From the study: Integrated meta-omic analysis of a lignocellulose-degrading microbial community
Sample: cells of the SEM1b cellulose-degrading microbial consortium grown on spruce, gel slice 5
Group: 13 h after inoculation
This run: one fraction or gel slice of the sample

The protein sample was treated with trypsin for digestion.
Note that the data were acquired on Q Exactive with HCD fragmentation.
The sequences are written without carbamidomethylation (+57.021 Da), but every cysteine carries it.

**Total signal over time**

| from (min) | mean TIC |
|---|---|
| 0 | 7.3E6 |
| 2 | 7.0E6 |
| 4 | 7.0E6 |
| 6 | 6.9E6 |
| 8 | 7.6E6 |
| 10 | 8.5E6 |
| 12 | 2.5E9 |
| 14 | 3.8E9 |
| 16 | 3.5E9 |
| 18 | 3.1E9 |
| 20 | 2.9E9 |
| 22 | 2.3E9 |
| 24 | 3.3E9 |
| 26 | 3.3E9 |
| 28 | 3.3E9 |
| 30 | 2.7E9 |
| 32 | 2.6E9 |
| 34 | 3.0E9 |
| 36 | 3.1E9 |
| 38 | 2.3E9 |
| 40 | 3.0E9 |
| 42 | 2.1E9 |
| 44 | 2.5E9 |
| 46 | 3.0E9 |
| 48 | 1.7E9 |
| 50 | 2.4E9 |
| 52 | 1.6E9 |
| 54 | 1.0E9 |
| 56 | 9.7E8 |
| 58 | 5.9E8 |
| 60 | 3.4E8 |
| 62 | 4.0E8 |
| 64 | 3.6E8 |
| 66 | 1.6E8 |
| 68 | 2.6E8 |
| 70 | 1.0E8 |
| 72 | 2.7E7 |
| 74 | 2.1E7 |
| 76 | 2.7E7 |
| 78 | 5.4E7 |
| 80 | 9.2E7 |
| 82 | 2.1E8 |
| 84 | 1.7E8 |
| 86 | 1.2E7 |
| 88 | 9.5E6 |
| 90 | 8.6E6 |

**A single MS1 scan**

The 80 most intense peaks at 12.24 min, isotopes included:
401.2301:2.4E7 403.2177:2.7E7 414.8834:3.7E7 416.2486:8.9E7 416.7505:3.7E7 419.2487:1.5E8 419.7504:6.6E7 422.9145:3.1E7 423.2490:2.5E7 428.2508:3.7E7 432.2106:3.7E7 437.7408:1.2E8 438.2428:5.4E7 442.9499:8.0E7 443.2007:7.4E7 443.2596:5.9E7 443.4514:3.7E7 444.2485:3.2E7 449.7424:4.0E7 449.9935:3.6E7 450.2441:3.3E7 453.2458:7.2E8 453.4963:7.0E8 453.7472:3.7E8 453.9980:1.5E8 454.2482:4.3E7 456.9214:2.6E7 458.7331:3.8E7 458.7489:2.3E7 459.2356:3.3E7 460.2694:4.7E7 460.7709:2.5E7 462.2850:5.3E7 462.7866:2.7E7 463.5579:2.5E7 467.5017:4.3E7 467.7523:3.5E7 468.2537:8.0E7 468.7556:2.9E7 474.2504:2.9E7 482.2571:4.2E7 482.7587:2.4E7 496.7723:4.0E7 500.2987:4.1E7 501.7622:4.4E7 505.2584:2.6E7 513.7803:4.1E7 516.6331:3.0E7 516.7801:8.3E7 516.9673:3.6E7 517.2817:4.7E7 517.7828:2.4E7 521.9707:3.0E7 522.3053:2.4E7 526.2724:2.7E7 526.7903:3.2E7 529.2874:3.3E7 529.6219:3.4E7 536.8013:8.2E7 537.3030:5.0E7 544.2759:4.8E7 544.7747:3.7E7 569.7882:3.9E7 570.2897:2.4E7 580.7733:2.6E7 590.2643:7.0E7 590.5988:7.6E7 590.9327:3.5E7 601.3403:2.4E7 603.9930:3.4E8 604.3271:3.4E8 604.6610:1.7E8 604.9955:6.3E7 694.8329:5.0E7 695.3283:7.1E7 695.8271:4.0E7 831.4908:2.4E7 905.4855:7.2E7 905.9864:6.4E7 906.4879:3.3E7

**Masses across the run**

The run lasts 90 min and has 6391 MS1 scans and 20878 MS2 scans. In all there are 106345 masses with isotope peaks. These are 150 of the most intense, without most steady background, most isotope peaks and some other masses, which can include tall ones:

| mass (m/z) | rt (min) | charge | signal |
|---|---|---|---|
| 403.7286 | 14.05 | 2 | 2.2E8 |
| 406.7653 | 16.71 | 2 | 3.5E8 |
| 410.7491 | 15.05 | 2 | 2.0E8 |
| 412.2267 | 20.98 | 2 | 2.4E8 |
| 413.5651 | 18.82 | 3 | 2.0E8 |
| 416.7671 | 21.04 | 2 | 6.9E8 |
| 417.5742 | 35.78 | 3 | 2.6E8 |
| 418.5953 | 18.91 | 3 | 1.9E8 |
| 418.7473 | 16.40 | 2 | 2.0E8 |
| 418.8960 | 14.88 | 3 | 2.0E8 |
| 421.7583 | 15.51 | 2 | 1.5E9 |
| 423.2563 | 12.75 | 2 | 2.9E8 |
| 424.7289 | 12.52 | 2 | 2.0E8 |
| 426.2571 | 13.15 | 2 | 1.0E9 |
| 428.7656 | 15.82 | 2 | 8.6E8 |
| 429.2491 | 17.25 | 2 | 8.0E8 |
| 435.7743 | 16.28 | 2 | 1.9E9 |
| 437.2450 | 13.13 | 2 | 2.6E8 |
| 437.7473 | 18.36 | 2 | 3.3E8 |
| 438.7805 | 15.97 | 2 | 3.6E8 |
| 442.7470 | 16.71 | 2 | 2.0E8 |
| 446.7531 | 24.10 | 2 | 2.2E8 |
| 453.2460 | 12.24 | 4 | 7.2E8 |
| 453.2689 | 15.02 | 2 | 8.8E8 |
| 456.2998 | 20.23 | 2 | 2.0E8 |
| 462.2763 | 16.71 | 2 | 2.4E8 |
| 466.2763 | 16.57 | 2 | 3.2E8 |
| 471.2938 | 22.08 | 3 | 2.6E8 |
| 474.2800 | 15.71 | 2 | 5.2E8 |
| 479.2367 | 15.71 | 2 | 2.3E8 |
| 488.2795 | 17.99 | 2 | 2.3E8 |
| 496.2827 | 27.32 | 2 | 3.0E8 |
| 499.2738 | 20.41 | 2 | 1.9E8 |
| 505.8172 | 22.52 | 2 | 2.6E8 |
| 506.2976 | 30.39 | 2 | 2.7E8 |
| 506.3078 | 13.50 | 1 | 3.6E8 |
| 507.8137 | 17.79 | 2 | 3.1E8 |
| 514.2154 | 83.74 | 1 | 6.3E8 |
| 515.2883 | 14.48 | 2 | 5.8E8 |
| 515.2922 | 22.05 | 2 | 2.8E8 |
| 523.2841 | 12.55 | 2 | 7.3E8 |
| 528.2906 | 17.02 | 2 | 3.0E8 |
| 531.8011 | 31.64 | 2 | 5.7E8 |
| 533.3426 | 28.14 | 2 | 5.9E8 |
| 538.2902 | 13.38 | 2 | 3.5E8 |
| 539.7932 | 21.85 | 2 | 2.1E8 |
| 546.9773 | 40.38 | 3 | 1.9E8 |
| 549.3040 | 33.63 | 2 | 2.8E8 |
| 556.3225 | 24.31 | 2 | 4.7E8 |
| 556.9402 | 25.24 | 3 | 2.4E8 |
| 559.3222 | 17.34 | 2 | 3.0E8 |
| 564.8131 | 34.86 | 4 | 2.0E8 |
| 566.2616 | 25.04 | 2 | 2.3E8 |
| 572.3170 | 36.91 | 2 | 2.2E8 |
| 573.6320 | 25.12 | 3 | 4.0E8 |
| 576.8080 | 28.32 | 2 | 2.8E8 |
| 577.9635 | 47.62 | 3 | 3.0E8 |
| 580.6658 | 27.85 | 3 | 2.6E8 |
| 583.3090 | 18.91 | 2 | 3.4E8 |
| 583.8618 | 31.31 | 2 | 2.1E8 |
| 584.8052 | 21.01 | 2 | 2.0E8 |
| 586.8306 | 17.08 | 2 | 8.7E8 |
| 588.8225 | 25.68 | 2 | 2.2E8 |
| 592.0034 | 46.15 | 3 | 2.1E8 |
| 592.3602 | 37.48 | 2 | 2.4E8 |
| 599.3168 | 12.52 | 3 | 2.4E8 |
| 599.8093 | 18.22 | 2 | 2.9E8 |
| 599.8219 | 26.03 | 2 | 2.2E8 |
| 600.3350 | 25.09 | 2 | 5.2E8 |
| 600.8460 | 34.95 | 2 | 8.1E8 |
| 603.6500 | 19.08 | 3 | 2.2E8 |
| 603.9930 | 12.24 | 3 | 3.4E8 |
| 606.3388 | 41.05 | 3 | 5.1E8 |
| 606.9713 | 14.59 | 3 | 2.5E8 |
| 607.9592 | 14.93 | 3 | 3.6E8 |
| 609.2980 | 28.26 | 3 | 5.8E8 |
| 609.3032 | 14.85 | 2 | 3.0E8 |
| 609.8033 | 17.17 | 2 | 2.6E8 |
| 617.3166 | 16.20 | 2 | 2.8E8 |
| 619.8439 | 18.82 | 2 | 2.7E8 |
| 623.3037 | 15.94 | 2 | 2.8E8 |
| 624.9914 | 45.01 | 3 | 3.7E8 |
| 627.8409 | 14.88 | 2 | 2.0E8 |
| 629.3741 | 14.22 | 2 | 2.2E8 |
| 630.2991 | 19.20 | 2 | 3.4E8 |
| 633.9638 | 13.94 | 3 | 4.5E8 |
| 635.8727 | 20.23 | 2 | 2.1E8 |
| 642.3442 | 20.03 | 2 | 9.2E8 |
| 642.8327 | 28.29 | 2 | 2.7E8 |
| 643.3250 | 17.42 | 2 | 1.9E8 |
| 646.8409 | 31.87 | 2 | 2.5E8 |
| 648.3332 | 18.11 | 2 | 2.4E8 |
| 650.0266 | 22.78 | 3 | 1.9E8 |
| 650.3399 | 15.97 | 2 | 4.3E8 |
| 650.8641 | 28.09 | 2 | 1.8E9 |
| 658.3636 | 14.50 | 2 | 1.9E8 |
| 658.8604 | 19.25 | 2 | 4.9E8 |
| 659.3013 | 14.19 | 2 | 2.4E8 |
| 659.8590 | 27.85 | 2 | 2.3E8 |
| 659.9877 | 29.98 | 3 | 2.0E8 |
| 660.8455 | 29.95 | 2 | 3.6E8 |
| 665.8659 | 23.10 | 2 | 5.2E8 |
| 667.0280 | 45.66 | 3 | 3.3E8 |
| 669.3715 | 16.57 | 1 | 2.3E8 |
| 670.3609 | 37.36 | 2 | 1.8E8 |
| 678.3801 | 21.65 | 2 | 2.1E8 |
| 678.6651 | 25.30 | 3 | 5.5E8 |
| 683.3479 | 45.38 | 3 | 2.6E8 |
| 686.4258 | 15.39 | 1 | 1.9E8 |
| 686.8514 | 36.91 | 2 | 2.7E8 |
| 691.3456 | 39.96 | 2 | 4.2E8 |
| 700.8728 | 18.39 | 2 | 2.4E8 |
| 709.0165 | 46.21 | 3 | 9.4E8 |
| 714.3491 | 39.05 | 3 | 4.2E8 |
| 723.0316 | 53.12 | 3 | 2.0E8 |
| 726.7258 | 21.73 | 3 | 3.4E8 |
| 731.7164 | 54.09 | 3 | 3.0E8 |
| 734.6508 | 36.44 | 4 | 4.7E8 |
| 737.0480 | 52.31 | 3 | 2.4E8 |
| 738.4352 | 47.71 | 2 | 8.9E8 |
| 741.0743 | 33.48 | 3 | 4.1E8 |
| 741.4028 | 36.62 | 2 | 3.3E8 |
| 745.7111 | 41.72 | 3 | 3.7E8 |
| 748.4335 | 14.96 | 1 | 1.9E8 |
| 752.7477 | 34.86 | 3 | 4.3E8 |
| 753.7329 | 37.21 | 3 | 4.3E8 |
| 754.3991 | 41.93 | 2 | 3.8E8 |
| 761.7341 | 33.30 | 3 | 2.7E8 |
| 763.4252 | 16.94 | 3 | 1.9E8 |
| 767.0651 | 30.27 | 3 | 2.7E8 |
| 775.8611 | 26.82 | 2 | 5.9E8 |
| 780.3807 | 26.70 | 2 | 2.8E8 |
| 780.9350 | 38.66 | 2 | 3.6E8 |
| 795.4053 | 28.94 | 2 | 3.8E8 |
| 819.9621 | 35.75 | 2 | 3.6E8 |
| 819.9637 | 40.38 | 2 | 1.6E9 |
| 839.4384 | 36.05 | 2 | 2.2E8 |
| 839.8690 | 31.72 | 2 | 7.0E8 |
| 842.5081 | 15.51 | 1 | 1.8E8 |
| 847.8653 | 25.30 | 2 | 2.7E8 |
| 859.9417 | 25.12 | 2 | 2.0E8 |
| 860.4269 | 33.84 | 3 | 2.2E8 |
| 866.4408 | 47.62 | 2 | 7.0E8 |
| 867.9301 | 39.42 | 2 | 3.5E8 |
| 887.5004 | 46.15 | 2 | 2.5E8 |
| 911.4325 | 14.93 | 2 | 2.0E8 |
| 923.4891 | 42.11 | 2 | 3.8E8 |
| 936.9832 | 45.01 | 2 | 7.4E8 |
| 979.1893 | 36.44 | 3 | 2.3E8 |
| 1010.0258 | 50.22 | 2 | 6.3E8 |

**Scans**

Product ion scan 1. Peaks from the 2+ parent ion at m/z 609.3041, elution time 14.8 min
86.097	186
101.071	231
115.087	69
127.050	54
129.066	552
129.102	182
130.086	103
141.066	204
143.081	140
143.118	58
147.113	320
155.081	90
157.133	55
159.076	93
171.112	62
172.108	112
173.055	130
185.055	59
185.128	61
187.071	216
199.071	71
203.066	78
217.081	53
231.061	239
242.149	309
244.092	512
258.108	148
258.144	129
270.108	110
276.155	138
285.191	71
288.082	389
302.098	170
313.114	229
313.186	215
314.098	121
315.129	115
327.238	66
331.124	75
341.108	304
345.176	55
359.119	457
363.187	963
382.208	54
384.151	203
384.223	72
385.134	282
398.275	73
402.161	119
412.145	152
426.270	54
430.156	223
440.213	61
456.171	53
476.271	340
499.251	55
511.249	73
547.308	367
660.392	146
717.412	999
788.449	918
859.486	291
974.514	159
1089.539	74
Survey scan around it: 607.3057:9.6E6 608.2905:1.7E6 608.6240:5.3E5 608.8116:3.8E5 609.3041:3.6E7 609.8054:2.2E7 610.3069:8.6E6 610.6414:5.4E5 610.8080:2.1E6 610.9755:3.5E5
Proposed peptides:
#1 AGDDAAGLAISEK (0.99)
From: Flagellin (fla, L7VMT1, Thermoclostridium stercorarium)
Annotated peaks: 717.412: y7 | 363.187: y3 | 788.449: y8 | 129.066: b2 | 244.092: b3 | 359.119: b4 | 288.082: internal-GDD | 547.308: y5 | 476.271: y4 | 147.113: y1 | 242.149: internal-AGL | 341.108: b4-H2O | 859.486: y9 | 231.061: internal-DD | 101.071: a2 | 430.156: b5 | 187.071: internal-DA | 313.186: internal-AAGL | 86.097: L/I immonium | 129.102: y1-H2O | 302.098: internal-DDA | 974.514: y10 | 412.145: b5-H2O | 258.108: internal-DAA | 660.392: y6 | 143.081: internal-AA | 276.155: y2 | 173.055: internal-GD | 258.144: y2-H2O | 402.161: a5 | 315.129: internal-DAAG | 130.086: y1-NH3 | 159.076: internal-DA-CO | 203.066: internal-DD-CO | 331.124: a4 | 1089.539: y11 | 199.071: internal-SE-H2O | 115.087: internal-AA-CO | 171.112: internal-GL | 185.128: internal-LA | 143.118: internal-GL-CO | 345.176: y3-H2O | 157.133: internal-LA-CO | 217.081: internal-SE

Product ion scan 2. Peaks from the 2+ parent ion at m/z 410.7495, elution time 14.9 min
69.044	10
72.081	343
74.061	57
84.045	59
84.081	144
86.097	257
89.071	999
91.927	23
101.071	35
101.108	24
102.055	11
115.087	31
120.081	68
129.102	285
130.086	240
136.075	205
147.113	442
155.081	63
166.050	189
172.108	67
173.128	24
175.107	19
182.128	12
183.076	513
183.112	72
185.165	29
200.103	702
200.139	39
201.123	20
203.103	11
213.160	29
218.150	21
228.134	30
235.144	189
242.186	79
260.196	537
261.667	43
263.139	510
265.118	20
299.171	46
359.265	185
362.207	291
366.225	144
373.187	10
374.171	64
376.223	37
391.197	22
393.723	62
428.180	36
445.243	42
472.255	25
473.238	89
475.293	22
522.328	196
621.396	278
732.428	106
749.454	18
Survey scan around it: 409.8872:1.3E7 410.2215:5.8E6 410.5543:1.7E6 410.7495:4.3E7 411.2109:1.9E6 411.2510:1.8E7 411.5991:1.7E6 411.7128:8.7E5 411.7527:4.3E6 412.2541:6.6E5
Proposed peptides:
#1 AQVYVLK (0.99)
From: Elongation factor Tu (tuf, B5Y989, Coprothermobacter proteolyticus)
Annotated peaks: 200.103: b2 | 260.196: y2 | 183.076: b2-NH3 | 263.139: internal-VY | 147.113: y1 | 72.081: V immonium | 362.207: internal-VYV | 129.102: y1-H2O | 621.396: y5 | 86.097: L/I immonium | 130.086: y1-NH3 | 136.075: Y immonium | 522.328: y4 | 235.144: internal-VY-CO | 359.265: y3 | 84.081: K-NH3 immonium | 732.428: y6-NH3 | 242.186: y2-H2O | 172.108: a2 | 84.045: Q-NH3 immonium | 299.171: b3 | 261.667: y4++ | 200.139: internal-QV-CO | 376.223: internal-YVL | 101.071: Q immonium | 228.134: internal-QV | 185.165: internal-VL-CO | 213.160: internal-VL | 101.108: K immonium | 391.197: internal-QVY | 475.293: internal-VYVL | 749.454: y6

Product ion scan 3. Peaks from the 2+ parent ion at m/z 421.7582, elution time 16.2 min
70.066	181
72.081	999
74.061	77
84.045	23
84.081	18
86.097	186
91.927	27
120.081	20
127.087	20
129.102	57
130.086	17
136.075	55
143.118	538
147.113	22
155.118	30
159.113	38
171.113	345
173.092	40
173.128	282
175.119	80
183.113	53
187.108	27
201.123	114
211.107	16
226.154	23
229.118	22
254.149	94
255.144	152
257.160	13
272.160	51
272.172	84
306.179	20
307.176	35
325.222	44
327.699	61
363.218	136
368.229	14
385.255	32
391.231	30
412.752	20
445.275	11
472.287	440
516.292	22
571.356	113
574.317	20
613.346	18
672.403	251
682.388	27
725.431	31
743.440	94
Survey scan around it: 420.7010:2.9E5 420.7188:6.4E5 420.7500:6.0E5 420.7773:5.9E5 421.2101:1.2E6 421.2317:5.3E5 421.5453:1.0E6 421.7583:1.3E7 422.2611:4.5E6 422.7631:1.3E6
Proposed peptides:
#1 VATVSLPR (0.99)
From: Trypsin (P00761, Sus scrofa), a common contaminant
Annotated peaks: 72.081: V immonium | 143.118: a2 | 472.287: y4 | 171.113: b2 | 173.128: internal-TV-CO | 672.403: y6 | 86.097: L/I immonium | 70.066: P immonium | 255.144: y2-NH3 | 363.218: y7-H2O++ | 201.123: internal-TV | 743.440: y7 | 254.149: b3-H2O | 272.172: y2 | 175.119: y1 | 74.061: T immonium | 327.699: y6-H2O++ | 183.113: internal-TV-H2O | 272.160: b3 | 173.092: internal-AT | 159.113: internal-VS-CO | 385.255: y3 | 725.431: y7-H2O | 187.108: internal-VS | 412.752: precursor-H2O++ | 368.229: y3-NH3

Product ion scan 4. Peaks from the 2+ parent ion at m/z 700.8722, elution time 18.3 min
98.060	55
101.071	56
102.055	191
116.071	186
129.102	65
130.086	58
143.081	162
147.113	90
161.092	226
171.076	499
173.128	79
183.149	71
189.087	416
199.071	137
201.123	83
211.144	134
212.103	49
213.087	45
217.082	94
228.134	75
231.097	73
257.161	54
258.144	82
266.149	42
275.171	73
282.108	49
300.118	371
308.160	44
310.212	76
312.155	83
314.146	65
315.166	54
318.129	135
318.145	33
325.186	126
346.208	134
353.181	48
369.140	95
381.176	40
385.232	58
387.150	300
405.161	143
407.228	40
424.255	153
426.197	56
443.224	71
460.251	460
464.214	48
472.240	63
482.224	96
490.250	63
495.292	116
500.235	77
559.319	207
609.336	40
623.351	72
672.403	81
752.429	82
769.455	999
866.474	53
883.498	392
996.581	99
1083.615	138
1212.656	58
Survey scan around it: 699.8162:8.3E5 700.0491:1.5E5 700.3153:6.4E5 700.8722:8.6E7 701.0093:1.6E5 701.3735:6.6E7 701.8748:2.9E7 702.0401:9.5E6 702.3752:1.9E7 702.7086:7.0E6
Proposed peptides:
#1 STESLNPLVNAQK (0.99)
From: Glutamate dehydrogenase (COPRO5265_0158, B5Y6Y1, Coprothermobacter proteolyticus)
Annotated peaks: 769.455: y7 | 171.076: b2-H2O | 460.251: y4 | 189.087: b2 | 883.498: y8 | 300.118: b3-H2O | 387.150: b4-H2O | 161.092: a2 | 559.319: y5 | 102.055: E immonium | 424.255: internal-NPLV | 405.161: b4 | 1083.615: y10 | 199.071: internal-ES-H2O | 318.129: b3 | 346.208: y3 | 211.144: internal-PL | 325.186: internal-LNP | 495.292: internal-PLVNA | 996.581: y9 | 217.082: internal-ES | 147.113: y1 | 201.123: internal-SL | 752.429: y7-NH3 | 258.144: y2-NH3 | 672.403: y6 | 173.128: internal-SL-CO | 500.235: b5-H2O | 310.212: internal-PLV | 228.134: internal-LN | 231.097: internal-TE | 275.171: y2 | 623.351: internal-PLVNAQ | 443.224: y4-NH3 | 183.149: internal-PL-CO | 129.102: y1-H2O | 314.146: internal-NAQ | 385.232: y7++ | 130.086: y1-NH3 | 1212.656: y11 | 101.071: Q immonium | 257.161: y2-H2O | 315.166: internal-SLN | 866.474: y8-NH3 | 212.103: internal-NP | 213.087: internal-TE-H2O

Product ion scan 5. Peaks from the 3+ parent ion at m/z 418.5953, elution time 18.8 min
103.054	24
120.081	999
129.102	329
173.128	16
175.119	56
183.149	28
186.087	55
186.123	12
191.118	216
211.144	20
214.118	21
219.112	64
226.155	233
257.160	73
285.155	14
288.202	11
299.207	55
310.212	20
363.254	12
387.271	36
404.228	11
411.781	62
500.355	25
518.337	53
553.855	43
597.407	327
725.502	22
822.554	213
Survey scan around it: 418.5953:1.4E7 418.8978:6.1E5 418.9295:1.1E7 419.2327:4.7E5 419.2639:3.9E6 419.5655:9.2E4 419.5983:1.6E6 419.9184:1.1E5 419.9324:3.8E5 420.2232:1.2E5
Proposed peptides:
#1 FAGGVPKPIVLR (0.99)
From: Aminotransferase (COPRO5265_1194, B5Y9Q5, Coprothermobacter proteolyticus)
Annotated peaks: 120.081: F immonium | 597.407: y5 | 226.155: internal-PK | 191.118: a2 | 822.554: y7 | 219.112: b2 | 411.781: y7++ | 175.119: y1 | 186.087: internal-AGG | 299.207: y5++ | 518.337: y10++ | 553.855: y11++ | 387.271: y3 | 183.149: internal-PI-CO | 500.355: y4 | 725.502: y6 | 214.118: internal-GGV | 211.144: internal-PI | 310.212: internal-PIV | 285.155: internal-AGGV | 363.254: y6++ | 288.202: y2

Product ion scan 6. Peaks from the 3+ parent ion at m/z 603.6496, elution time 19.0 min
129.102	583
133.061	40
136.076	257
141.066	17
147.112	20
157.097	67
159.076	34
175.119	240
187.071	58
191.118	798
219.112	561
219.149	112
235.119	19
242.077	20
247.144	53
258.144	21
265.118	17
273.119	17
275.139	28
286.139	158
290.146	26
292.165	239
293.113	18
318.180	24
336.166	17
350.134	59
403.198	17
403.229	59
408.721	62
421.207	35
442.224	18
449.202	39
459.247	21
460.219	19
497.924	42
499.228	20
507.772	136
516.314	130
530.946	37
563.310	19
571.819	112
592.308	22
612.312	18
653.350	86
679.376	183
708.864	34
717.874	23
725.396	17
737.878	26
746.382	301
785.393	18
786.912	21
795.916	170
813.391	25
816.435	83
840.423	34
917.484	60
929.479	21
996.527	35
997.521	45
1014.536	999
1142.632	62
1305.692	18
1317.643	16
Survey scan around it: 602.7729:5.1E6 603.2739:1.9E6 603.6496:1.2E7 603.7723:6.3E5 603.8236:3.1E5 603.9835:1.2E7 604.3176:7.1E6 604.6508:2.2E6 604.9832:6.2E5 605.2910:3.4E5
Proposed peptides:
#1 AFVGEYKPTHYLLDR (0.99)
From: Pyruvate flavodoxin/ferredoxin oxidoreductase domain protein (Cthe_2392, A3DI15, Acetivibrio thermocellus)
Annotated peaks: 1014.536: y8 | 191.118: a2 | 129.102: internal-VG-CO | 219.112: b2 | 746.382: y12++ | 136.076: Y immonium | 175.119: y1 | 292.165: internal-YK | 679.376: y5 | 795.916: y13++ | 286.139: internal-VGE | 507.772: y8++ | 516.314: y4 | 571.819: y9++ | 219.149: internal-FV-CO | 653.350: y10++ | 816.435: y6 | 157.097: internal-VG | 1142.632: y9 | 408.721: y6++ | 917.484: y7 | 350.134: internal-GEY | 403.229: y3 | 187.071: internal-GE | 247.144: internal-FV | 497.924: y12+++ | 449.202: internal-VGEY | 530.946: y13+++ | 996.527: y8-H2O | 421.207: internal-EYK | 708.864: y11-H2O++ | 159.076: internal-GE-CO | 290.146: y2 | 318.180: b3 | 717.874: y11++ | 459.247: y7++ | 786.912: y13-H2O++ | 499.228: internal-PTHY | 563.310: y9-NH3++ | 612.312: internal-PTHYL | 293.113: internal-EY | 1305.692: y10 | 273.119: y2-NH3 | 403.198: internal-EYK-H2O | 265.118: internal-EY-CO | 336.166: internal-PTH | 725.396: internal-PTHYLL

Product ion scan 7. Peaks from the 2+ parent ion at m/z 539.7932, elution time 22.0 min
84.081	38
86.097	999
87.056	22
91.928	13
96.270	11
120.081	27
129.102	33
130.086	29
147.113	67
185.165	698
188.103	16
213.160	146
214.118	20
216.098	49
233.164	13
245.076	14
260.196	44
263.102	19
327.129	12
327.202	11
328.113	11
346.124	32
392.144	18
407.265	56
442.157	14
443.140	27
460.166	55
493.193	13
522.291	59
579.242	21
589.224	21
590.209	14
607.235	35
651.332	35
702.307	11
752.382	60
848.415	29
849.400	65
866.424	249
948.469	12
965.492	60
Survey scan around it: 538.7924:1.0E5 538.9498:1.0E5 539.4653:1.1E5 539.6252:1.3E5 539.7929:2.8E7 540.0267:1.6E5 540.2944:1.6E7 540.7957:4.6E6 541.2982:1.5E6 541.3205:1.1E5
Proposed peptides:
#1 IVNTEDFLK (0.99)
From: Isocitrate dehydrogenase [NADP] (Cthe_0285, A3DC45, Acetivibrio thermocellus)
Annotated peaks: 86.097: L/I immonium | 185.165: a2 | 866.424: y7 | 213.160: b2 | 147.113: y1 | 849.400: y7-NH3 | 752.382: y6 | 965.492: y8 | 522.291: y4 | 407.265: y3 | 460.166: internal-NTED | 216.098: internal-NT | 260.196: y2 | 84.081: K-NH3 immonium | 651.332: y5 | 129.102: y1-H2O | 346.124: internal-TED | 130.086: y1-NH3 | 848.415: y7-H2O | 120.081: F immonium | 87.056: N immonium | 214.118: internal-VN | 263.102: internal-DF | 392.144: internal-EDF | 188.103: internal-NT-CO | 245.076: internal-ED | 493.193: internal-TEDF | 948.469: y8-NH3 | 328.113: internal-TED-H2O | 327.202: b3

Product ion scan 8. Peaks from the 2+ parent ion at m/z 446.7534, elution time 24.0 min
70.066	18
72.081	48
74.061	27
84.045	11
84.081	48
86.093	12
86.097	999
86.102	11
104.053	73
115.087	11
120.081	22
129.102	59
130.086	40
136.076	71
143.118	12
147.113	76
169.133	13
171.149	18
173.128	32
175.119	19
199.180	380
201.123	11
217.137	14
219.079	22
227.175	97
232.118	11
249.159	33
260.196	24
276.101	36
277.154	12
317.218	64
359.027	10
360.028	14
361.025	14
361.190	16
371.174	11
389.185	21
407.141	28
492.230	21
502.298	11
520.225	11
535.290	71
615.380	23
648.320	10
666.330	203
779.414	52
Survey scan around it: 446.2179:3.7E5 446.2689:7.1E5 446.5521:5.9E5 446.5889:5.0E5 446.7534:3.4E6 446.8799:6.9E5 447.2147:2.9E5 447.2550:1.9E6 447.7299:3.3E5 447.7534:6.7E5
Proposed peptides:
#1 LLMSMGLK (0.99)
From: Malic protein NAD-binding protein (Cthe_0344, A3DCA3, Acetivibrio thermocellus)
Annotated peaks: 86.097: L/I immonium | 199.180: a2 | 666.330: y6 | 227.175: b2 | 147.113: y1 | 104.053: M immonium | 535.290: y5 | 317.218: y3 | 129.102: y1-H2O | 779.414: y7 | 84.081: K-NH3 immonium | 130.086: y1-NH3 | 276.101: internal-SMG | 407.141: internal-MSMG | 260.196: y2 | 219.079: internal-MS | 389.185: internal-SMGL | 648.320: y6-H2O

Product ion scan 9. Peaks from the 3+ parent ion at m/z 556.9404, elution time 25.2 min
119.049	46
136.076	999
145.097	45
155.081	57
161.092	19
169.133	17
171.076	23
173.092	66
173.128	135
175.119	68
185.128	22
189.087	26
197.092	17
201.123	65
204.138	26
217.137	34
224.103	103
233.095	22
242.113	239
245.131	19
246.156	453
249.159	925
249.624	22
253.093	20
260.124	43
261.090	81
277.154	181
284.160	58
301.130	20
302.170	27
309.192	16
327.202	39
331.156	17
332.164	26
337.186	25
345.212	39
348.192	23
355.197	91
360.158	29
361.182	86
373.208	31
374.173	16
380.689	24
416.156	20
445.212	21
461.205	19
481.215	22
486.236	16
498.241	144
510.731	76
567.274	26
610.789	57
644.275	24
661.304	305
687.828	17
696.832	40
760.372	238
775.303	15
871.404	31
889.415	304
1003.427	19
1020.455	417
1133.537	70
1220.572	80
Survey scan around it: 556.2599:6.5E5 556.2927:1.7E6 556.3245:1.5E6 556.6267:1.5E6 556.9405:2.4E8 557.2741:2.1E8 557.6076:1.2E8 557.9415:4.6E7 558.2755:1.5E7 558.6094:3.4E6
Proposed peptides:
#1 YIATSIMEVYHDAR (0.99)
From: Pyrophosphate--fructose 6-phosphate 1-phosphotransferase (pfp, A3DCA6, Acetivibrio thermocellus)
Annotated peaks: 136.076: Y immonium | 249.159: a2 | 246.156: y2 | 1020.455: y8 | 661.304: y5 | 889.415: y7 | 242.113: internal-ATS-H2O | 760.372: y6 | 277.154: b2 | 498.241: y4 | 173.128: internal-SI-CO | 361.182: y3 | 261.090: internal-ME | 1220.572: y10 | 510.731: y8++ | 1133.537: y9 | 175.119: y1 | 173.092: internal-AT | 201.123: internal-SI | 284.160: internal-TSI-H2O | 155.081: internal-AT-H2O | 610.789: y10++ | 145.097: internal-AT-CO | 260.124: internal-ATS | 696.832: y12++ | 217.137: internal-IM-CO | 871.404: y7-H2O | 373.208: internal-IATS | 360.158: internal-MEV | 302.170: internal-TSI | 567.274: y9++ | 189.087: internal-TS | 332.164: internal-SIM | 644.275: y5-NH3 | 380.689: y6++ | 348.192: b3 | 171.076: internal-TS-H2O | 481.215: y4-NH3 | 249.624: y4++ | 233.095: internal-ME-CO | 185.128: internal-IA | 445.212: y7++ | 253.093: internal-HD | 416.156: internal-YHD | 301.130: internal-YH | 461.205: internal-SIME | 1003.427: y8-NH3 | 245.131: internal-IM | 161.092: internal-TS-CO | 687.828: y12-H2O++ | 331.156: y5++ | 374.173: internal-IME

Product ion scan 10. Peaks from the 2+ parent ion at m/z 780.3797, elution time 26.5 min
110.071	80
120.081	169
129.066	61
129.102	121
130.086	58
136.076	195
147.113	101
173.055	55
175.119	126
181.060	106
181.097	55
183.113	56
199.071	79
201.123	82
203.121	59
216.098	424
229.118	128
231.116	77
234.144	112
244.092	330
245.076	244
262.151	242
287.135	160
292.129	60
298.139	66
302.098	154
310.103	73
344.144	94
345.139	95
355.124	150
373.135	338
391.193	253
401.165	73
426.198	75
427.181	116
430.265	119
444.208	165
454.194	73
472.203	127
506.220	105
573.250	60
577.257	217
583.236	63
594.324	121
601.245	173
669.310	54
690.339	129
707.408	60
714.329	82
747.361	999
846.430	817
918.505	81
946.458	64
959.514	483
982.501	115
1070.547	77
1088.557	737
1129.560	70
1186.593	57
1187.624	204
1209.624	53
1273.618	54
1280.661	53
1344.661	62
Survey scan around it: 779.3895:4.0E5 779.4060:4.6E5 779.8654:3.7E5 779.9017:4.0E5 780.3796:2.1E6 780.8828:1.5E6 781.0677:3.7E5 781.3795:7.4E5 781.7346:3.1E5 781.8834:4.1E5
Proposed peptides:
#1 SQASGFGAM(+15.99)ISFNVK (0.99)
From: Cys/Met metabolism pyridoxal-phosphate-dependent protein (Cthe_2799, A3DJ69, Acetivibrio thermocellus)
Annotated peaks: 216.098: b2 | 120.081: F immonium | 287.135: b3 | 129.102: y1-H2O | 594.324: y5 | 982.501: y9 | 147.113: y1 | 918.505: y9-CH4SO | 199.071: b2-NH3 | 1129.560: y10 | 1344.661: y13 | 707.408: y6 | 130.086: y1-NH3 | 1186.593: y11 | 1273.618: y12 | 1280.661: y13-CH4SO | 1209.624: y12-CH4SO

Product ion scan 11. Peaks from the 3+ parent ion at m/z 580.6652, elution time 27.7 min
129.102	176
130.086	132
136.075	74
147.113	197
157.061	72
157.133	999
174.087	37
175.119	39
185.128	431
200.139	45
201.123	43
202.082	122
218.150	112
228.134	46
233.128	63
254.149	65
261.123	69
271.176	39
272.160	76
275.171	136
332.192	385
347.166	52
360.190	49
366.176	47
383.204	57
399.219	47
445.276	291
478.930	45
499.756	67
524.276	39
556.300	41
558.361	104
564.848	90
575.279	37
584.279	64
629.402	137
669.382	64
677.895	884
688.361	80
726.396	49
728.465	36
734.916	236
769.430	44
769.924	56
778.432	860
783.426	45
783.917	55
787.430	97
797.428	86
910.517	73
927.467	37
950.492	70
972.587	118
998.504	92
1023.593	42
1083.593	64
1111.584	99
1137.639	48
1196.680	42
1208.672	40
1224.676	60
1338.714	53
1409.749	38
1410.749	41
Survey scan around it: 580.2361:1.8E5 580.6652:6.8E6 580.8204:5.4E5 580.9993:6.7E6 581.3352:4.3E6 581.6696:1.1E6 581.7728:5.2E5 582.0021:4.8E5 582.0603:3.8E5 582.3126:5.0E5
Proposed peptides:
#1 ALSNPERPFVAILGGAK (0.99)
From: Phosphoglycerate kinase (pgk, A3DBQ0, Acetivibrio thermocellus)
Annotated peaks: 157.133: a2 | 677.895: y13++ | 778.432: y15++ | 185.128: b2 | 332.192: y4 | 445.276: y5 | 734.916: y14++ | 147.113: y1 | 129.102: y1-H2O | 629.402: y7 | 275.171: y3 | 130.086: y1-NH3 | 202.082: internal-SN | 972.587: y10 | 218.150: y2 | 558.361: y6 | 1111.584: b10 | 564.848: y11++ | 272.160: b3 | 254.149: b3-H2O | 669.382: y13-NH3++ | 1083.593: a10 | 383.204: internal-PER | 769.924: y15-NH3++ | 726.396: y14-NH3++ | 228.134: internal-LGG | 200.139: y2-H2O | 769.430: y15-H2O++ | 201.123: y2-NH3 | 556.300: b10++ | 174.087: internal-SN-CO | 728.465: y8

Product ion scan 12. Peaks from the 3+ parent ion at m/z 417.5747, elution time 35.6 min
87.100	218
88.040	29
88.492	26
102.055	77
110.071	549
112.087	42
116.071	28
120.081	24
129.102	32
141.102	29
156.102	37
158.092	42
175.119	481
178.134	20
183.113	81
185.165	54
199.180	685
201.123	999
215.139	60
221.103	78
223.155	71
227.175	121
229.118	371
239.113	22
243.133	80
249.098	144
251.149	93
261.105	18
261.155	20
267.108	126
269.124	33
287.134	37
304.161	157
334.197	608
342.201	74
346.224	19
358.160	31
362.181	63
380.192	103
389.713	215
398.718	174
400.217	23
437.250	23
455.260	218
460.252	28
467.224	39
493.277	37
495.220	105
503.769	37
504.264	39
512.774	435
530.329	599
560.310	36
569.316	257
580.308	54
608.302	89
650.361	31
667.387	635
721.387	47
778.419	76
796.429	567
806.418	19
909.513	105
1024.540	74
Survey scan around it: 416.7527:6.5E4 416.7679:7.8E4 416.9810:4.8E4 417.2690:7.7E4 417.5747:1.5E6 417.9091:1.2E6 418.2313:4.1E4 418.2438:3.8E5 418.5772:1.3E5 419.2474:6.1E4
Proposed peptides:
#1 ILDIEHLLER (0.99)
From: ABC transporter related protein (Cthe_1862, A3DGK4, Acetivibrio thermocellus)
Annotated peaks: 201.123: internal-LD-CO | 199.180: a2 | 667.387: y5 | 334.197: y5++ | 530.329: y4 | 796.429: y6 | 110.071: H immonium | 175.119: y1 | 512.774: y8++ | 229.118: internal-LD | 569.316: y9++ | 455.260: y7++ | 389.713: y6-H2O++ | 398.718: y6++ | 304.161: y2 | 249.098: internal-EH-H2O | 267.108: internal-EH | 227.175: b2 | 495.220: internal-DIEH | 909.513: y7 | 380.192: internal-IEH | 251.149: internal-HL | 243.133: internal-IE | 102.055: E immonium | 778.419: y6-H2O | 342.201: b3 | 1024.540: y8 | 223.155: internal-HL-CO | 362.181: internal-IEH-H2O | 215.139: internal-IE-CO | 721.387: b6 | 158.092: y1-NH3 | 112.087: R-NH3 immonium | 504.264: y8-NH3++ | 493.277: internal-IEHL | 503.769: y8-H2O++ | 287.134: y2-NH3 | 560.310: y9-H2O++ | 358.160: internal-DIE | 650.361: y5-NH3 | 88.040: D immonium | 400.217: y3-NH3 | 239.113: internal-EH-CO

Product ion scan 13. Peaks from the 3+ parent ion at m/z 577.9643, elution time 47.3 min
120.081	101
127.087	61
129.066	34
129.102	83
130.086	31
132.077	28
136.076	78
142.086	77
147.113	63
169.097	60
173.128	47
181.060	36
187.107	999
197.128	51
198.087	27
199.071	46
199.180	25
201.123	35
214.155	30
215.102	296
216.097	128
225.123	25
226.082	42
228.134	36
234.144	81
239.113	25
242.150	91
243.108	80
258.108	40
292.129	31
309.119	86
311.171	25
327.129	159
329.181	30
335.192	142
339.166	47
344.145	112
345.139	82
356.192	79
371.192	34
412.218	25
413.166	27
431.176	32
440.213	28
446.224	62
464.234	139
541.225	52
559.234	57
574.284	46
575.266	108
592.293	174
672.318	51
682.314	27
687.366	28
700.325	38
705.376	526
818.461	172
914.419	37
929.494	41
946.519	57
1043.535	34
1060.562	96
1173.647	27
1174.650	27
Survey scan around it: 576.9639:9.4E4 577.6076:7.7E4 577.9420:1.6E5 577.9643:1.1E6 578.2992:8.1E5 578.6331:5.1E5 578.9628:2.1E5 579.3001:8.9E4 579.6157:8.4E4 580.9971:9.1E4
Proposed peptides:
#1 DVESQINQILQETSK (0.99)
From: Extracellular solute-binding protein family 1 (Cthe_1020, A3DE73, Acetivibrio thermocellus)
Annotated peaks: 187.107: a2 | 705.376: y6 | 215.102: b2 | 592.293: y5 | 818.461: y7 | 327.129: internal-ESQ-H2O | 335.192: y3 | 464.234: y4 | 216.097: internal-SQ | 344.145: b3 | 575.266: y5-NH3 | 1060.562: y9 | 242.150: internal-QI | 129.102: y1-H2O | 345.139: internal-ESQ | 234.144: y2 | 243.108: internal-NQ | 356.192: internal-QIN | 147.113: y1 | 446.224: y4-H2O | 559.234: b5 | 946.519: y8 | 541.225: b5-H2O | 672.318: b6 | 574.284: y5-H2O | 929.494: y8-NH3 | 258.108: internal-QE | 914.419: b8 | 228.134: internal-IN | 1043.535: y9-NH3 | 371.192: internal-LQE | 431.176: b4 | 130.086: y1-NH3 | 214.155: internal-QI-CO | 329.181: internal-SQI | 687.366: y6-H2O | 1173.647: y10 | 1174.650: y10 iso1 | 198.087: internal-SQ-H2O | 413.166: b4-H2O | 311.171: internal-SQI-H2O

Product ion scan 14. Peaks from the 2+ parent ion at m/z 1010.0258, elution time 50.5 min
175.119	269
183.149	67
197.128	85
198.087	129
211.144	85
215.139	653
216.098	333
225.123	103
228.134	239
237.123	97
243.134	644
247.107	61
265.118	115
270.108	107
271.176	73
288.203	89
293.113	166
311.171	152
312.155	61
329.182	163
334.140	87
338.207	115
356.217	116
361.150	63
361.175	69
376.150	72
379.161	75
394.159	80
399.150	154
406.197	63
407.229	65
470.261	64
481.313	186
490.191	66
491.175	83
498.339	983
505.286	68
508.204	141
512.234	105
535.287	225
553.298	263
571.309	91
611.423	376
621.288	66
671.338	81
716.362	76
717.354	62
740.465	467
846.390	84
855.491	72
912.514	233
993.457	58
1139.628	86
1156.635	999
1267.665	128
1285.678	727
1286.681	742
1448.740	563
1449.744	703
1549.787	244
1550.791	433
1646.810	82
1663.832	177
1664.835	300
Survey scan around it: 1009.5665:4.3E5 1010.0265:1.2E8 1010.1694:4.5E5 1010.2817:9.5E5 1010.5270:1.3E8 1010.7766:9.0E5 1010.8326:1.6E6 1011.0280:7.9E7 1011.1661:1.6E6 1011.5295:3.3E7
Proposed peptides:
#1 ELLNTYEFPGDEIPIIR (0.99)
From: Elongation factor Tu (tuf, A3DJ00, Acetivibrio thermocellus)
Annotated peaks: 1156.635: y10 | 498.339: y4 | 1286.681: y11 iso1 | 1285.678: y11 | 1449.744: y12 iso1 | 215.139: a2 | 243.134: b2 | 1448.740: y12 | 740.465: y6 | 1550.791: y13 iso1 | 611.423: y5 | 216.098: internal-NT | 1664.835: y14 iso1 | 175.119: y1 | 553.298: b5-H2O | 1549.787: y13 | 228.134: internal-LN | 912.514: y8 | 481.313: y4-NH3 | 1663.832: y14 | 293.113: internal-YE | 329.182: internal-LNT | 399.150: internal-PGDE | 311.171: internal-LNT-H2O | 508.204: internal-NTYE | 198.087: internal-NT-H2O | 1267.665: y11-H2O | 356.217: b3 | 265.118: internal-TY | 338.207: b3-H2O | 270.108: internal-PGD | 512.234: internal-PGDEI | 225.123: b2-H2O | 237.123: internal-TY-CO | 571.309: b5 | 288.203: y2 | 211.144: internal-IP | 846.390: b7-NH3 | 1646.810: y14-NH3 | 394.159: internal-TYE | 716.362: b6-H2O | 379.161: internal-NTY | 271.176: y2-NH3 | 855.491: y7 | 376.150: internal-TYE-H2O | 505.286: y9++ | 183.149: internal-IP-CO | 470.261: b4 | 361.150: internal-NTY-H2O | 247.107: internal-TY-H2O | 993.457: b8-NH3

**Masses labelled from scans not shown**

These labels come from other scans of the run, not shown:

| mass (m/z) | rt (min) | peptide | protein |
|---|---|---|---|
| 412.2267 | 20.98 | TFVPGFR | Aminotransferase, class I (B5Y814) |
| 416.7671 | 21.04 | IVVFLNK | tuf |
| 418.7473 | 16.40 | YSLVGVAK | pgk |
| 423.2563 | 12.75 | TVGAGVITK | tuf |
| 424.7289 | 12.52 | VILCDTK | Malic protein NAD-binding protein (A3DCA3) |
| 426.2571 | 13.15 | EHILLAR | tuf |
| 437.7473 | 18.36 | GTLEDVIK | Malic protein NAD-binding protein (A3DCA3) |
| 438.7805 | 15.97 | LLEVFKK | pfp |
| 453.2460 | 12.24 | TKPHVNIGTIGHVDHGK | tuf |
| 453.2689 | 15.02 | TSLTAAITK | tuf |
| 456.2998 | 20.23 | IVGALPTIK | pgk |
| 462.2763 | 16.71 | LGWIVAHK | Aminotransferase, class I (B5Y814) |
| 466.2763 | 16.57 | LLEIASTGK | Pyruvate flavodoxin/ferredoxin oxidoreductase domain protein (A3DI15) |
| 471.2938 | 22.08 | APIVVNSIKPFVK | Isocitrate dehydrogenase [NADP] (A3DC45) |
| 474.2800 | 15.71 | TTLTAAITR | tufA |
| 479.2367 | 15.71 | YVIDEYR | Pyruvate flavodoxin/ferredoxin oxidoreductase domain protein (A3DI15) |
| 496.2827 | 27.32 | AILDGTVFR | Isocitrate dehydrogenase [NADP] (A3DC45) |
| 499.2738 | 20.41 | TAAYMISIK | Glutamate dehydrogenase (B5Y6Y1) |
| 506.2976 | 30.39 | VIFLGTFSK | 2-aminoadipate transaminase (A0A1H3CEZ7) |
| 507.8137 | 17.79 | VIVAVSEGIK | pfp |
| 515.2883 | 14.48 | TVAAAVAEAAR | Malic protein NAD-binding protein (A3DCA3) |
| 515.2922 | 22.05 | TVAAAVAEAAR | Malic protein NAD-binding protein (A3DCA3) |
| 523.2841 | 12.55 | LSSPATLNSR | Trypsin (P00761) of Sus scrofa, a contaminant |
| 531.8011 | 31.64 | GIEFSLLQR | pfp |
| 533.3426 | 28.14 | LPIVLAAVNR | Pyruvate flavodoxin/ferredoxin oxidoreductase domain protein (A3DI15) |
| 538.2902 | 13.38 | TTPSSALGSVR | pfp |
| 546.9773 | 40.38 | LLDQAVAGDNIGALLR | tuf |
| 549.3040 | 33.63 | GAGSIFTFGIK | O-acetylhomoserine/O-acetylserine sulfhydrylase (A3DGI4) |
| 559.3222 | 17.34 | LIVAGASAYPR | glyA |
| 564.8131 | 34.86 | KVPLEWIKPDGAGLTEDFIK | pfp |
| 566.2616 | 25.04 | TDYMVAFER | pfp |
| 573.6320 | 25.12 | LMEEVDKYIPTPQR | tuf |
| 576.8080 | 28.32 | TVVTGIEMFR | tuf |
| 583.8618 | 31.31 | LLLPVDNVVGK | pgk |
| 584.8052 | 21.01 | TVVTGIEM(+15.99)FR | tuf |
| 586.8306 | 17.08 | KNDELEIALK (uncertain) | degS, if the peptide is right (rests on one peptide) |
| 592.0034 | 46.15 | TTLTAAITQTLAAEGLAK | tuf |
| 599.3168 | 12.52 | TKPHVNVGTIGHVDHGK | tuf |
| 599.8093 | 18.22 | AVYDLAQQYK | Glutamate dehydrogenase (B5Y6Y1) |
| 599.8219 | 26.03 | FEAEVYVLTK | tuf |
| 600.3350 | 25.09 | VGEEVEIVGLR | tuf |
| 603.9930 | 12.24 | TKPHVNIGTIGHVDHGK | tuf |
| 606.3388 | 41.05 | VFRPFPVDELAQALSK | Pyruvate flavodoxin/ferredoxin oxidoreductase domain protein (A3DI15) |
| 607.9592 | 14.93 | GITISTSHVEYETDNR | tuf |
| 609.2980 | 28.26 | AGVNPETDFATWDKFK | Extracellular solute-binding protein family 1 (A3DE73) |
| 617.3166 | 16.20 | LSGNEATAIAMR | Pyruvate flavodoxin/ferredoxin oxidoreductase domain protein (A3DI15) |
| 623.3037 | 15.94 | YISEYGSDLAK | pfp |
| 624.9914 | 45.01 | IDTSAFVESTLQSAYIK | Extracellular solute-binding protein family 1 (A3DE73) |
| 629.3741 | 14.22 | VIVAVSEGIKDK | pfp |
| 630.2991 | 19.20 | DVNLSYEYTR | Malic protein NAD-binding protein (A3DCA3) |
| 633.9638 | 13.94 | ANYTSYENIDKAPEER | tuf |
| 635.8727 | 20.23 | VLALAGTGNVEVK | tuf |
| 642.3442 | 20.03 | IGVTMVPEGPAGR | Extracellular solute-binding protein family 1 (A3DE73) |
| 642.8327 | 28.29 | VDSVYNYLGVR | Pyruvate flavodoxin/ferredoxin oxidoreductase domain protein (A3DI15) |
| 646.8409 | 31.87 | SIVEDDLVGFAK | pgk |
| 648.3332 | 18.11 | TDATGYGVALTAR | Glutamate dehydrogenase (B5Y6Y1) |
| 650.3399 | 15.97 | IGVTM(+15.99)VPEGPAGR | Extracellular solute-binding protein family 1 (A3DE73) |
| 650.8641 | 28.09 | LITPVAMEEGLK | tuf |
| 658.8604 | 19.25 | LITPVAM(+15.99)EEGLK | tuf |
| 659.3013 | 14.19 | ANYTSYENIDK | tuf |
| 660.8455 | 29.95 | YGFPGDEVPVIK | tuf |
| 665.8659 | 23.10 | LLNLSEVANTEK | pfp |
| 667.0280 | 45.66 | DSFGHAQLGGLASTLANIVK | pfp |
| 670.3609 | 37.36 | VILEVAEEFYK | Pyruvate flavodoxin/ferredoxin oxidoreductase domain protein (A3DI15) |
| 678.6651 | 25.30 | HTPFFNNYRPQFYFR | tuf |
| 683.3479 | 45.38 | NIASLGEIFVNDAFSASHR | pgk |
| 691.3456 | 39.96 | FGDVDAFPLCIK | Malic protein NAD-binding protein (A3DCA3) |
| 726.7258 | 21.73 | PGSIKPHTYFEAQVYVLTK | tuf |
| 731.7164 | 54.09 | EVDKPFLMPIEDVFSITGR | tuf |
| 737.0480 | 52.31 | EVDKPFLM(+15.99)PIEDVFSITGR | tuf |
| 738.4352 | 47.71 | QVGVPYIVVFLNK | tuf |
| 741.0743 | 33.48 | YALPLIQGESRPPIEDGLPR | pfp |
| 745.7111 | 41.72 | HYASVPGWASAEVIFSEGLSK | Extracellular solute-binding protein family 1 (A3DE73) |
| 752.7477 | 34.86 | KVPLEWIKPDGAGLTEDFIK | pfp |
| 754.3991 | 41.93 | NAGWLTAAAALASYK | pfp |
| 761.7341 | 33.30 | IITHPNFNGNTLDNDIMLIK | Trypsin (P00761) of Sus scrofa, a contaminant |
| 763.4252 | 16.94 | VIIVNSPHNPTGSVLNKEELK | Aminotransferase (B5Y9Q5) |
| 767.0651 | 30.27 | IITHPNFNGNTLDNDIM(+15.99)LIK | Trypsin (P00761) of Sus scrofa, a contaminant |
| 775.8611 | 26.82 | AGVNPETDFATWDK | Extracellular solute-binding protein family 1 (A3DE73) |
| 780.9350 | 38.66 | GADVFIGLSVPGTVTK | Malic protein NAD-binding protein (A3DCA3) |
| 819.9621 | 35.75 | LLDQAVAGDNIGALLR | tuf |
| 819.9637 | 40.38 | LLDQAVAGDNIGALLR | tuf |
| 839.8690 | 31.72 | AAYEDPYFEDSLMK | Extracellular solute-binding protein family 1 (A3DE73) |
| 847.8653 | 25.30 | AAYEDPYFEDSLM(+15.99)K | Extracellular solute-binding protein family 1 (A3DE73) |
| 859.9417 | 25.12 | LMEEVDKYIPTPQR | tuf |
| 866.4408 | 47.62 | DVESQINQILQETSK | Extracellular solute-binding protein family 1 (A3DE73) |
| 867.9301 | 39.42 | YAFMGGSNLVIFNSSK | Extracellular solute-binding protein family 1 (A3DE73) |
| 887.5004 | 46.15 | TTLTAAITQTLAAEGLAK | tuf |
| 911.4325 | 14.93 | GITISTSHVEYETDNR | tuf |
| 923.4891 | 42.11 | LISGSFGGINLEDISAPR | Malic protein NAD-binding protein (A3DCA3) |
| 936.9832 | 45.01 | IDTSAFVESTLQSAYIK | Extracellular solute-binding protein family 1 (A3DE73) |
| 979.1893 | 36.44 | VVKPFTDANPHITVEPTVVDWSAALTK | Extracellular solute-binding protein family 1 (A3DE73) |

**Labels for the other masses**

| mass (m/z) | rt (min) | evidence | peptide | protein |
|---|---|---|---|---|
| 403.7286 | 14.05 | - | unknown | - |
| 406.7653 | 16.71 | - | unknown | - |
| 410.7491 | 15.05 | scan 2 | AQVYVLK | tuf |
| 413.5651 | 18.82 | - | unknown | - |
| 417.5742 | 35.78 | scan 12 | ILDIEHLLER | ABC transporter related protein (A3DGK4) |
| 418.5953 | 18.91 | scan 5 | FAGGVPKPIVLR | Aminotransferase (B5Y9Q5) |
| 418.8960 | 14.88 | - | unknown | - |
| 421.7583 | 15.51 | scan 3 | VATVSLPR | Trypsin (P00761) of Sus scrofa, a contaminant |
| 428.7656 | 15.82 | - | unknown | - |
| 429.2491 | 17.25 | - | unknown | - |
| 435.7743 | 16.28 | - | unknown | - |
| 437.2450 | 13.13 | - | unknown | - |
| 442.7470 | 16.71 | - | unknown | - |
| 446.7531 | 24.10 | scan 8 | LLMSMGLK | Malic protein NAD-binding protein (A3DCA3) |
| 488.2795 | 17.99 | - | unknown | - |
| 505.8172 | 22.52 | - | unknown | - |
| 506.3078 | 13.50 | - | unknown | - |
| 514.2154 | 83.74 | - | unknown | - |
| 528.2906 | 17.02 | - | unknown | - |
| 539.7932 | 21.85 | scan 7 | IVNTEDFLK | Isocitrate dehydrogenase [NADP] (A3DC45) |
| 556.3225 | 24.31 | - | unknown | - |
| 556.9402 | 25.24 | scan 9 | YIATSIMEVYHDAR | pfp |
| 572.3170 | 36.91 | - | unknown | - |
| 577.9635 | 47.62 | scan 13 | DVESQINQILQETSK | Extracellular solute-binding protein family 1 (A3DE73) |
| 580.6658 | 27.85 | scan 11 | ALSNPERPFVAILGGAK | pgk |
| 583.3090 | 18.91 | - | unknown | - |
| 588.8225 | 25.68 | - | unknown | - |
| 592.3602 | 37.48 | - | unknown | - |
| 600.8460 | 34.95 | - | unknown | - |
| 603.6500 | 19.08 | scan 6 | AFVGEYKPTHYLLDR | Pyruvate flavodoxin/ferredoxin oxidoreductase domain protein (A3DI15) |
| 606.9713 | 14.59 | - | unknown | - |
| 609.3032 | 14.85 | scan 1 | AGDDAAGLAISEK | fla |
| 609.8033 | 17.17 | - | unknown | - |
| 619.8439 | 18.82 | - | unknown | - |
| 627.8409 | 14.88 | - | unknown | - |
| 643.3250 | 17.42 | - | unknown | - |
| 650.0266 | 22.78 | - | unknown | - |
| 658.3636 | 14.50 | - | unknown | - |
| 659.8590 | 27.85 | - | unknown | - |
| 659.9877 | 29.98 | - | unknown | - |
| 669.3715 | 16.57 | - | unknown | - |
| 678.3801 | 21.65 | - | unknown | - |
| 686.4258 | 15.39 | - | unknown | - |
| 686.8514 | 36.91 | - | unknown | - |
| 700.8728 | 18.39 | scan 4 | STESLNPLVNAQK | Glutamate dehydrogenase (B5Y6Y1) |
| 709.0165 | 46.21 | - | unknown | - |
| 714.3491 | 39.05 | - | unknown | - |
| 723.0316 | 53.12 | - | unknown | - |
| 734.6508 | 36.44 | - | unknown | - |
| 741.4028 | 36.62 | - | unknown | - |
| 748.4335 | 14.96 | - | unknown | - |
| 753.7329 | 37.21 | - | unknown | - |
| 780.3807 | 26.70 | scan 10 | SQASGFGAM(+15.99)ISFNVK | Cys/Met metabolism pyridoxal-phosphate-dependent protein (A3DJ69) |
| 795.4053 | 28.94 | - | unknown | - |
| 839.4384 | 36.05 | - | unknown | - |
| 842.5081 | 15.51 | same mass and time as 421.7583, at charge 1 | VATVSLPR | Trypsin (P00761) of Sus scrofa, a contaminant |
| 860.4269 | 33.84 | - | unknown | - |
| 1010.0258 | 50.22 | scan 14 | ELLNTYEFPGDEIPIIR | tuf |

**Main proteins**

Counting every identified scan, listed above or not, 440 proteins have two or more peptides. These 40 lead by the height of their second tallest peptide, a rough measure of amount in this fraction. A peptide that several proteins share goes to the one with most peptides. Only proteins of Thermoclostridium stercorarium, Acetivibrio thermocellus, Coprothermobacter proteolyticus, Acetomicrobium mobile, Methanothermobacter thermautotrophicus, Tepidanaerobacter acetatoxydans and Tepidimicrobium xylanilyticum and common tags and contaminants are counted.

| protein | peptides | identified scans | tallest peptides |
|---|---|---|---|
| Elongation factor Tu (tuf, A3DJ00, Acetivibrio thermocellus) | 59 | 799 | 1.8E9 1.6E9 1.0E9 |
| Trypsin (P00761, Sus scrofa), a common contaminant | 13 | 194 | 1.5E9 1.0E9 7.3E8 |
| Extracellular solute-binding protein family 1 (Cthe_1020, A3DE73, Acetivibrio thermocellus) | 53 | 578 | 9.2E8 7.4E8 7.0E8 |
| Pyrophosphate--fructose 6-phosphate 1-phosphotransferase (pfp, A3DCA6, Acetivibrio thermocellus) | 40 | 235 | 5.7E8 5.2E8 4.3E8 |
| Pyruvate flavodoxin/ferredoxin oxidoreductase domain protein (Cthe_2392, A3DI15, Acetivibrio thermocellus) | 38 | 235 | 5.9E8 5.1E8 3.2E8 |
| Malic protein NAD-binding protein (Cthe_0344, A3DCA3, Acetivibrio thermocellus) | 44 | 204 | 5.8E8 4.2E8 3.8E8 |
| Elongation factor Tu (tuf, B5Y989, Coprothermobacter proteolyticus) | 36 | 283 | 5.2E8 3.6E8 3.0E8 |
| Isocitrate dehydrogenase [NADP] (Cthe_0285, A3DC45, Acetivibrio thermocellus) | 35 | 140 | 3.0E8 2.6E8 2.1E8 |
| Phosphoglycerate kinase (pgk, B5Y8I0, Coprothermobacter proteolyticus) | 30 | 193 | 2.6E8 2.5E8 2.0E8 |
| Aminotransferase, class I (COPRO5265_0556, B5Y814, Coprothermobacter proteolyticus) | 28 | 92 | 2.4E8 2.4E8 1.3E8 |
| Glutamate dehydrogenase (COPRO5265_0158, B5Y6Y1, Coprothermobacter proteolyticus) | 19 | 69 | 2.9E8 2.4E8 2.4E8 |
| Phosphoglycerate kinase (pgk, A3DBQ0, Acetivibrio thermocellus) | 25 | 73 | 2.6E8 2.1E8 2.0E8 |
| Elongation factor Tu (tuf, L7VVM9, Thermoclostridium stercorarium) | 11 | 50 | 2.4E8 2.1E8 2.0E8 |
| Aminotransferase (COPRO5265_1194, B5Y9Q5, Coprothermobacter proteolyticus) | 28 | 98 | 1.9E8 1.9E8 1.7E8 |
| Serine hydroxymethyltransferase (glyA, A3DEB1, Acetivibrio thermocellus) | 24 | 82 | 3.0E8 1.7E8 1.5E8 |
| Flagellin (fla, L7VMT1, Thermoclostridium stercorarium) | 5 | 17 | 3.0E8 1.7E8 8.9E7 |
| 8-amino-7-oxononanoate synthase (COPRO5265_1289, B5Y9Z4, Coprothermobacter proteolyticus) | 31 | 83 | 1.5E8 1.5E8 1.1E8 |
| 2-aminoadipate transaminase (SAMN05660923_02478, A0A1H3CEZ7, Tepidimicrobium xylanilyticum) | 5 | 8 | 2.7E8 1.5E8 1.3E8 |
| D-3-phosphoglycerate dehydrogenase (Cthe_3035, A3DJV2, Acetivibrio thermocellus) | 22 | 79 | 1.4E8 1.4E8 1.4E8 |
| Phosphoglycerate kinase (pgk, L7VTZ3, Thermoclostridium stercorarium) | 10 | 23 | 1.6E8 1.4E8 7.7E7 |
| Elongation factor Tu (tuf, A0A1H3D2Z4, Tepidimicrobium xylanilyticum) | 9 | 18 | 2.2E8 1.4E8 8.9E7 |
| O-acetylhomoserine/O-acetylserine sulfhydrylase (Cthe_1842, A3DGI4, Acetivibrio thermocellus) | 28 | 83 | 2.8E8 1.3E8 9.7E7 |
| Enolase (eno, B5Y9E0, Coprothermobacter proteolyticus) | 18 | 80 | 1.5E8 1.3E8 1.2E8 |
| Glutamate dehydrogenase (Cthe_0374, A3DCD3, Acetivibrio thermocellus) | 27 | 77 | 1.3E8 1.3E8 1.1E8 |
| Xylose isomerase (xylA2, L7VN56, Thermoclostridium stercorarium) | 17 | 59 | 1.3E8 1.3E8 1.0E8 |
| Cysteine desulfurase IscS (iscS, A3DDC6, Acetivibrio thermocellus) | 17 | 49 | 1.7E8 1.3E8 9.5E7 |
| Elongation factor Tu (tufA, F4LRF2, Tepidanaerobacter acetatoxydans) | 12 | 44 | 5.2E8 1.3E8 5.0E7 |
| S-adenosylmethionine synthase (metK, A3DHM4, Acetivibrio thermocellus) | 25 | 55 | 1.3E8 1.2E8 9.6E7 |
| Phenylacetate-coenzyme A ligase (Cthe_0615, A3DD21, Acetivibrio thermocellus) | 27 | 47 | 1.3E8 1.2E8 7.4E7 |
| Enolase (eno, F4LQU7, Tepidanaerobacter acetatoxydans) | 9 | 22 | 1.2E8 1.2E8 7.5E7 |
| Phosphoglycerate kinase (pgk, A0A1H3A1R9, Tepidimicrobium xylanilyticum) | 5 | 12 | 1.6E8 1.2E8 9.4E7 |
| Enolase (eno, A3DBQ5, Acetivibrio thermocellus) | 30 | 114 | 1.3E8 1.1E8 9.3E7 |
| Succinyl-diaminopimelate desuccinylase (COPRO5265_0246, B5Y767, Coprothermobacter proteolyticus) | 26 | 65 | 1.1E8 1.1E8 1.1E8 |
| Serine hydroxymethyltransferase (glyA, B5Y8G6, Coprothermobacter proteolyticus) | 17 | 55 | 1.3E8 1.0E8 8.9E7 |
| 3-phosphoshikimate 1-carboxyvinyltransferase (aroA, A3DGD9, Acetivibrio thermocellus) | 23 | 70 | 1.4E8 9.4E7 5.8E7 |
| Extracellular solute-binding protein family 1 (Cst_c04690, L7VLV4, Thermoclostridium stercorarium) | 7 | 20 | 1.2E8 9.4E7 7.6E7 |
| ABC transporter related protein (Cthe_1862, A3DGK4, Acetivibrio thermocellus) | 19 | 81 | 2.6E8 8.9E7 8.1E7 |
| Argininosuccinate synthase (argG, A3DBU1, Acetivibrio thermocellus) | 23 | 64 | 9.4E7 8.9E7 7.5E7 |
| Pyruvate synthase subunit PorA (Pyruvate oxidoreductasealpha chain) (POR) (Pyruvic-ferredoxin oxidoreductase subunit alpha) (COPRO5265_1197, B5Y9Q8, Coprothermobacter proteolyticus) | 15 | 44 | 1.5E8 8.8E7 8.4E7 |
| DUF1911 domain-containing protein (Cthe_1196, A3DEP9, Acetivibrio thermocellus) | 31 | 63 | 1.1E8 8.7E7 6.7E7 |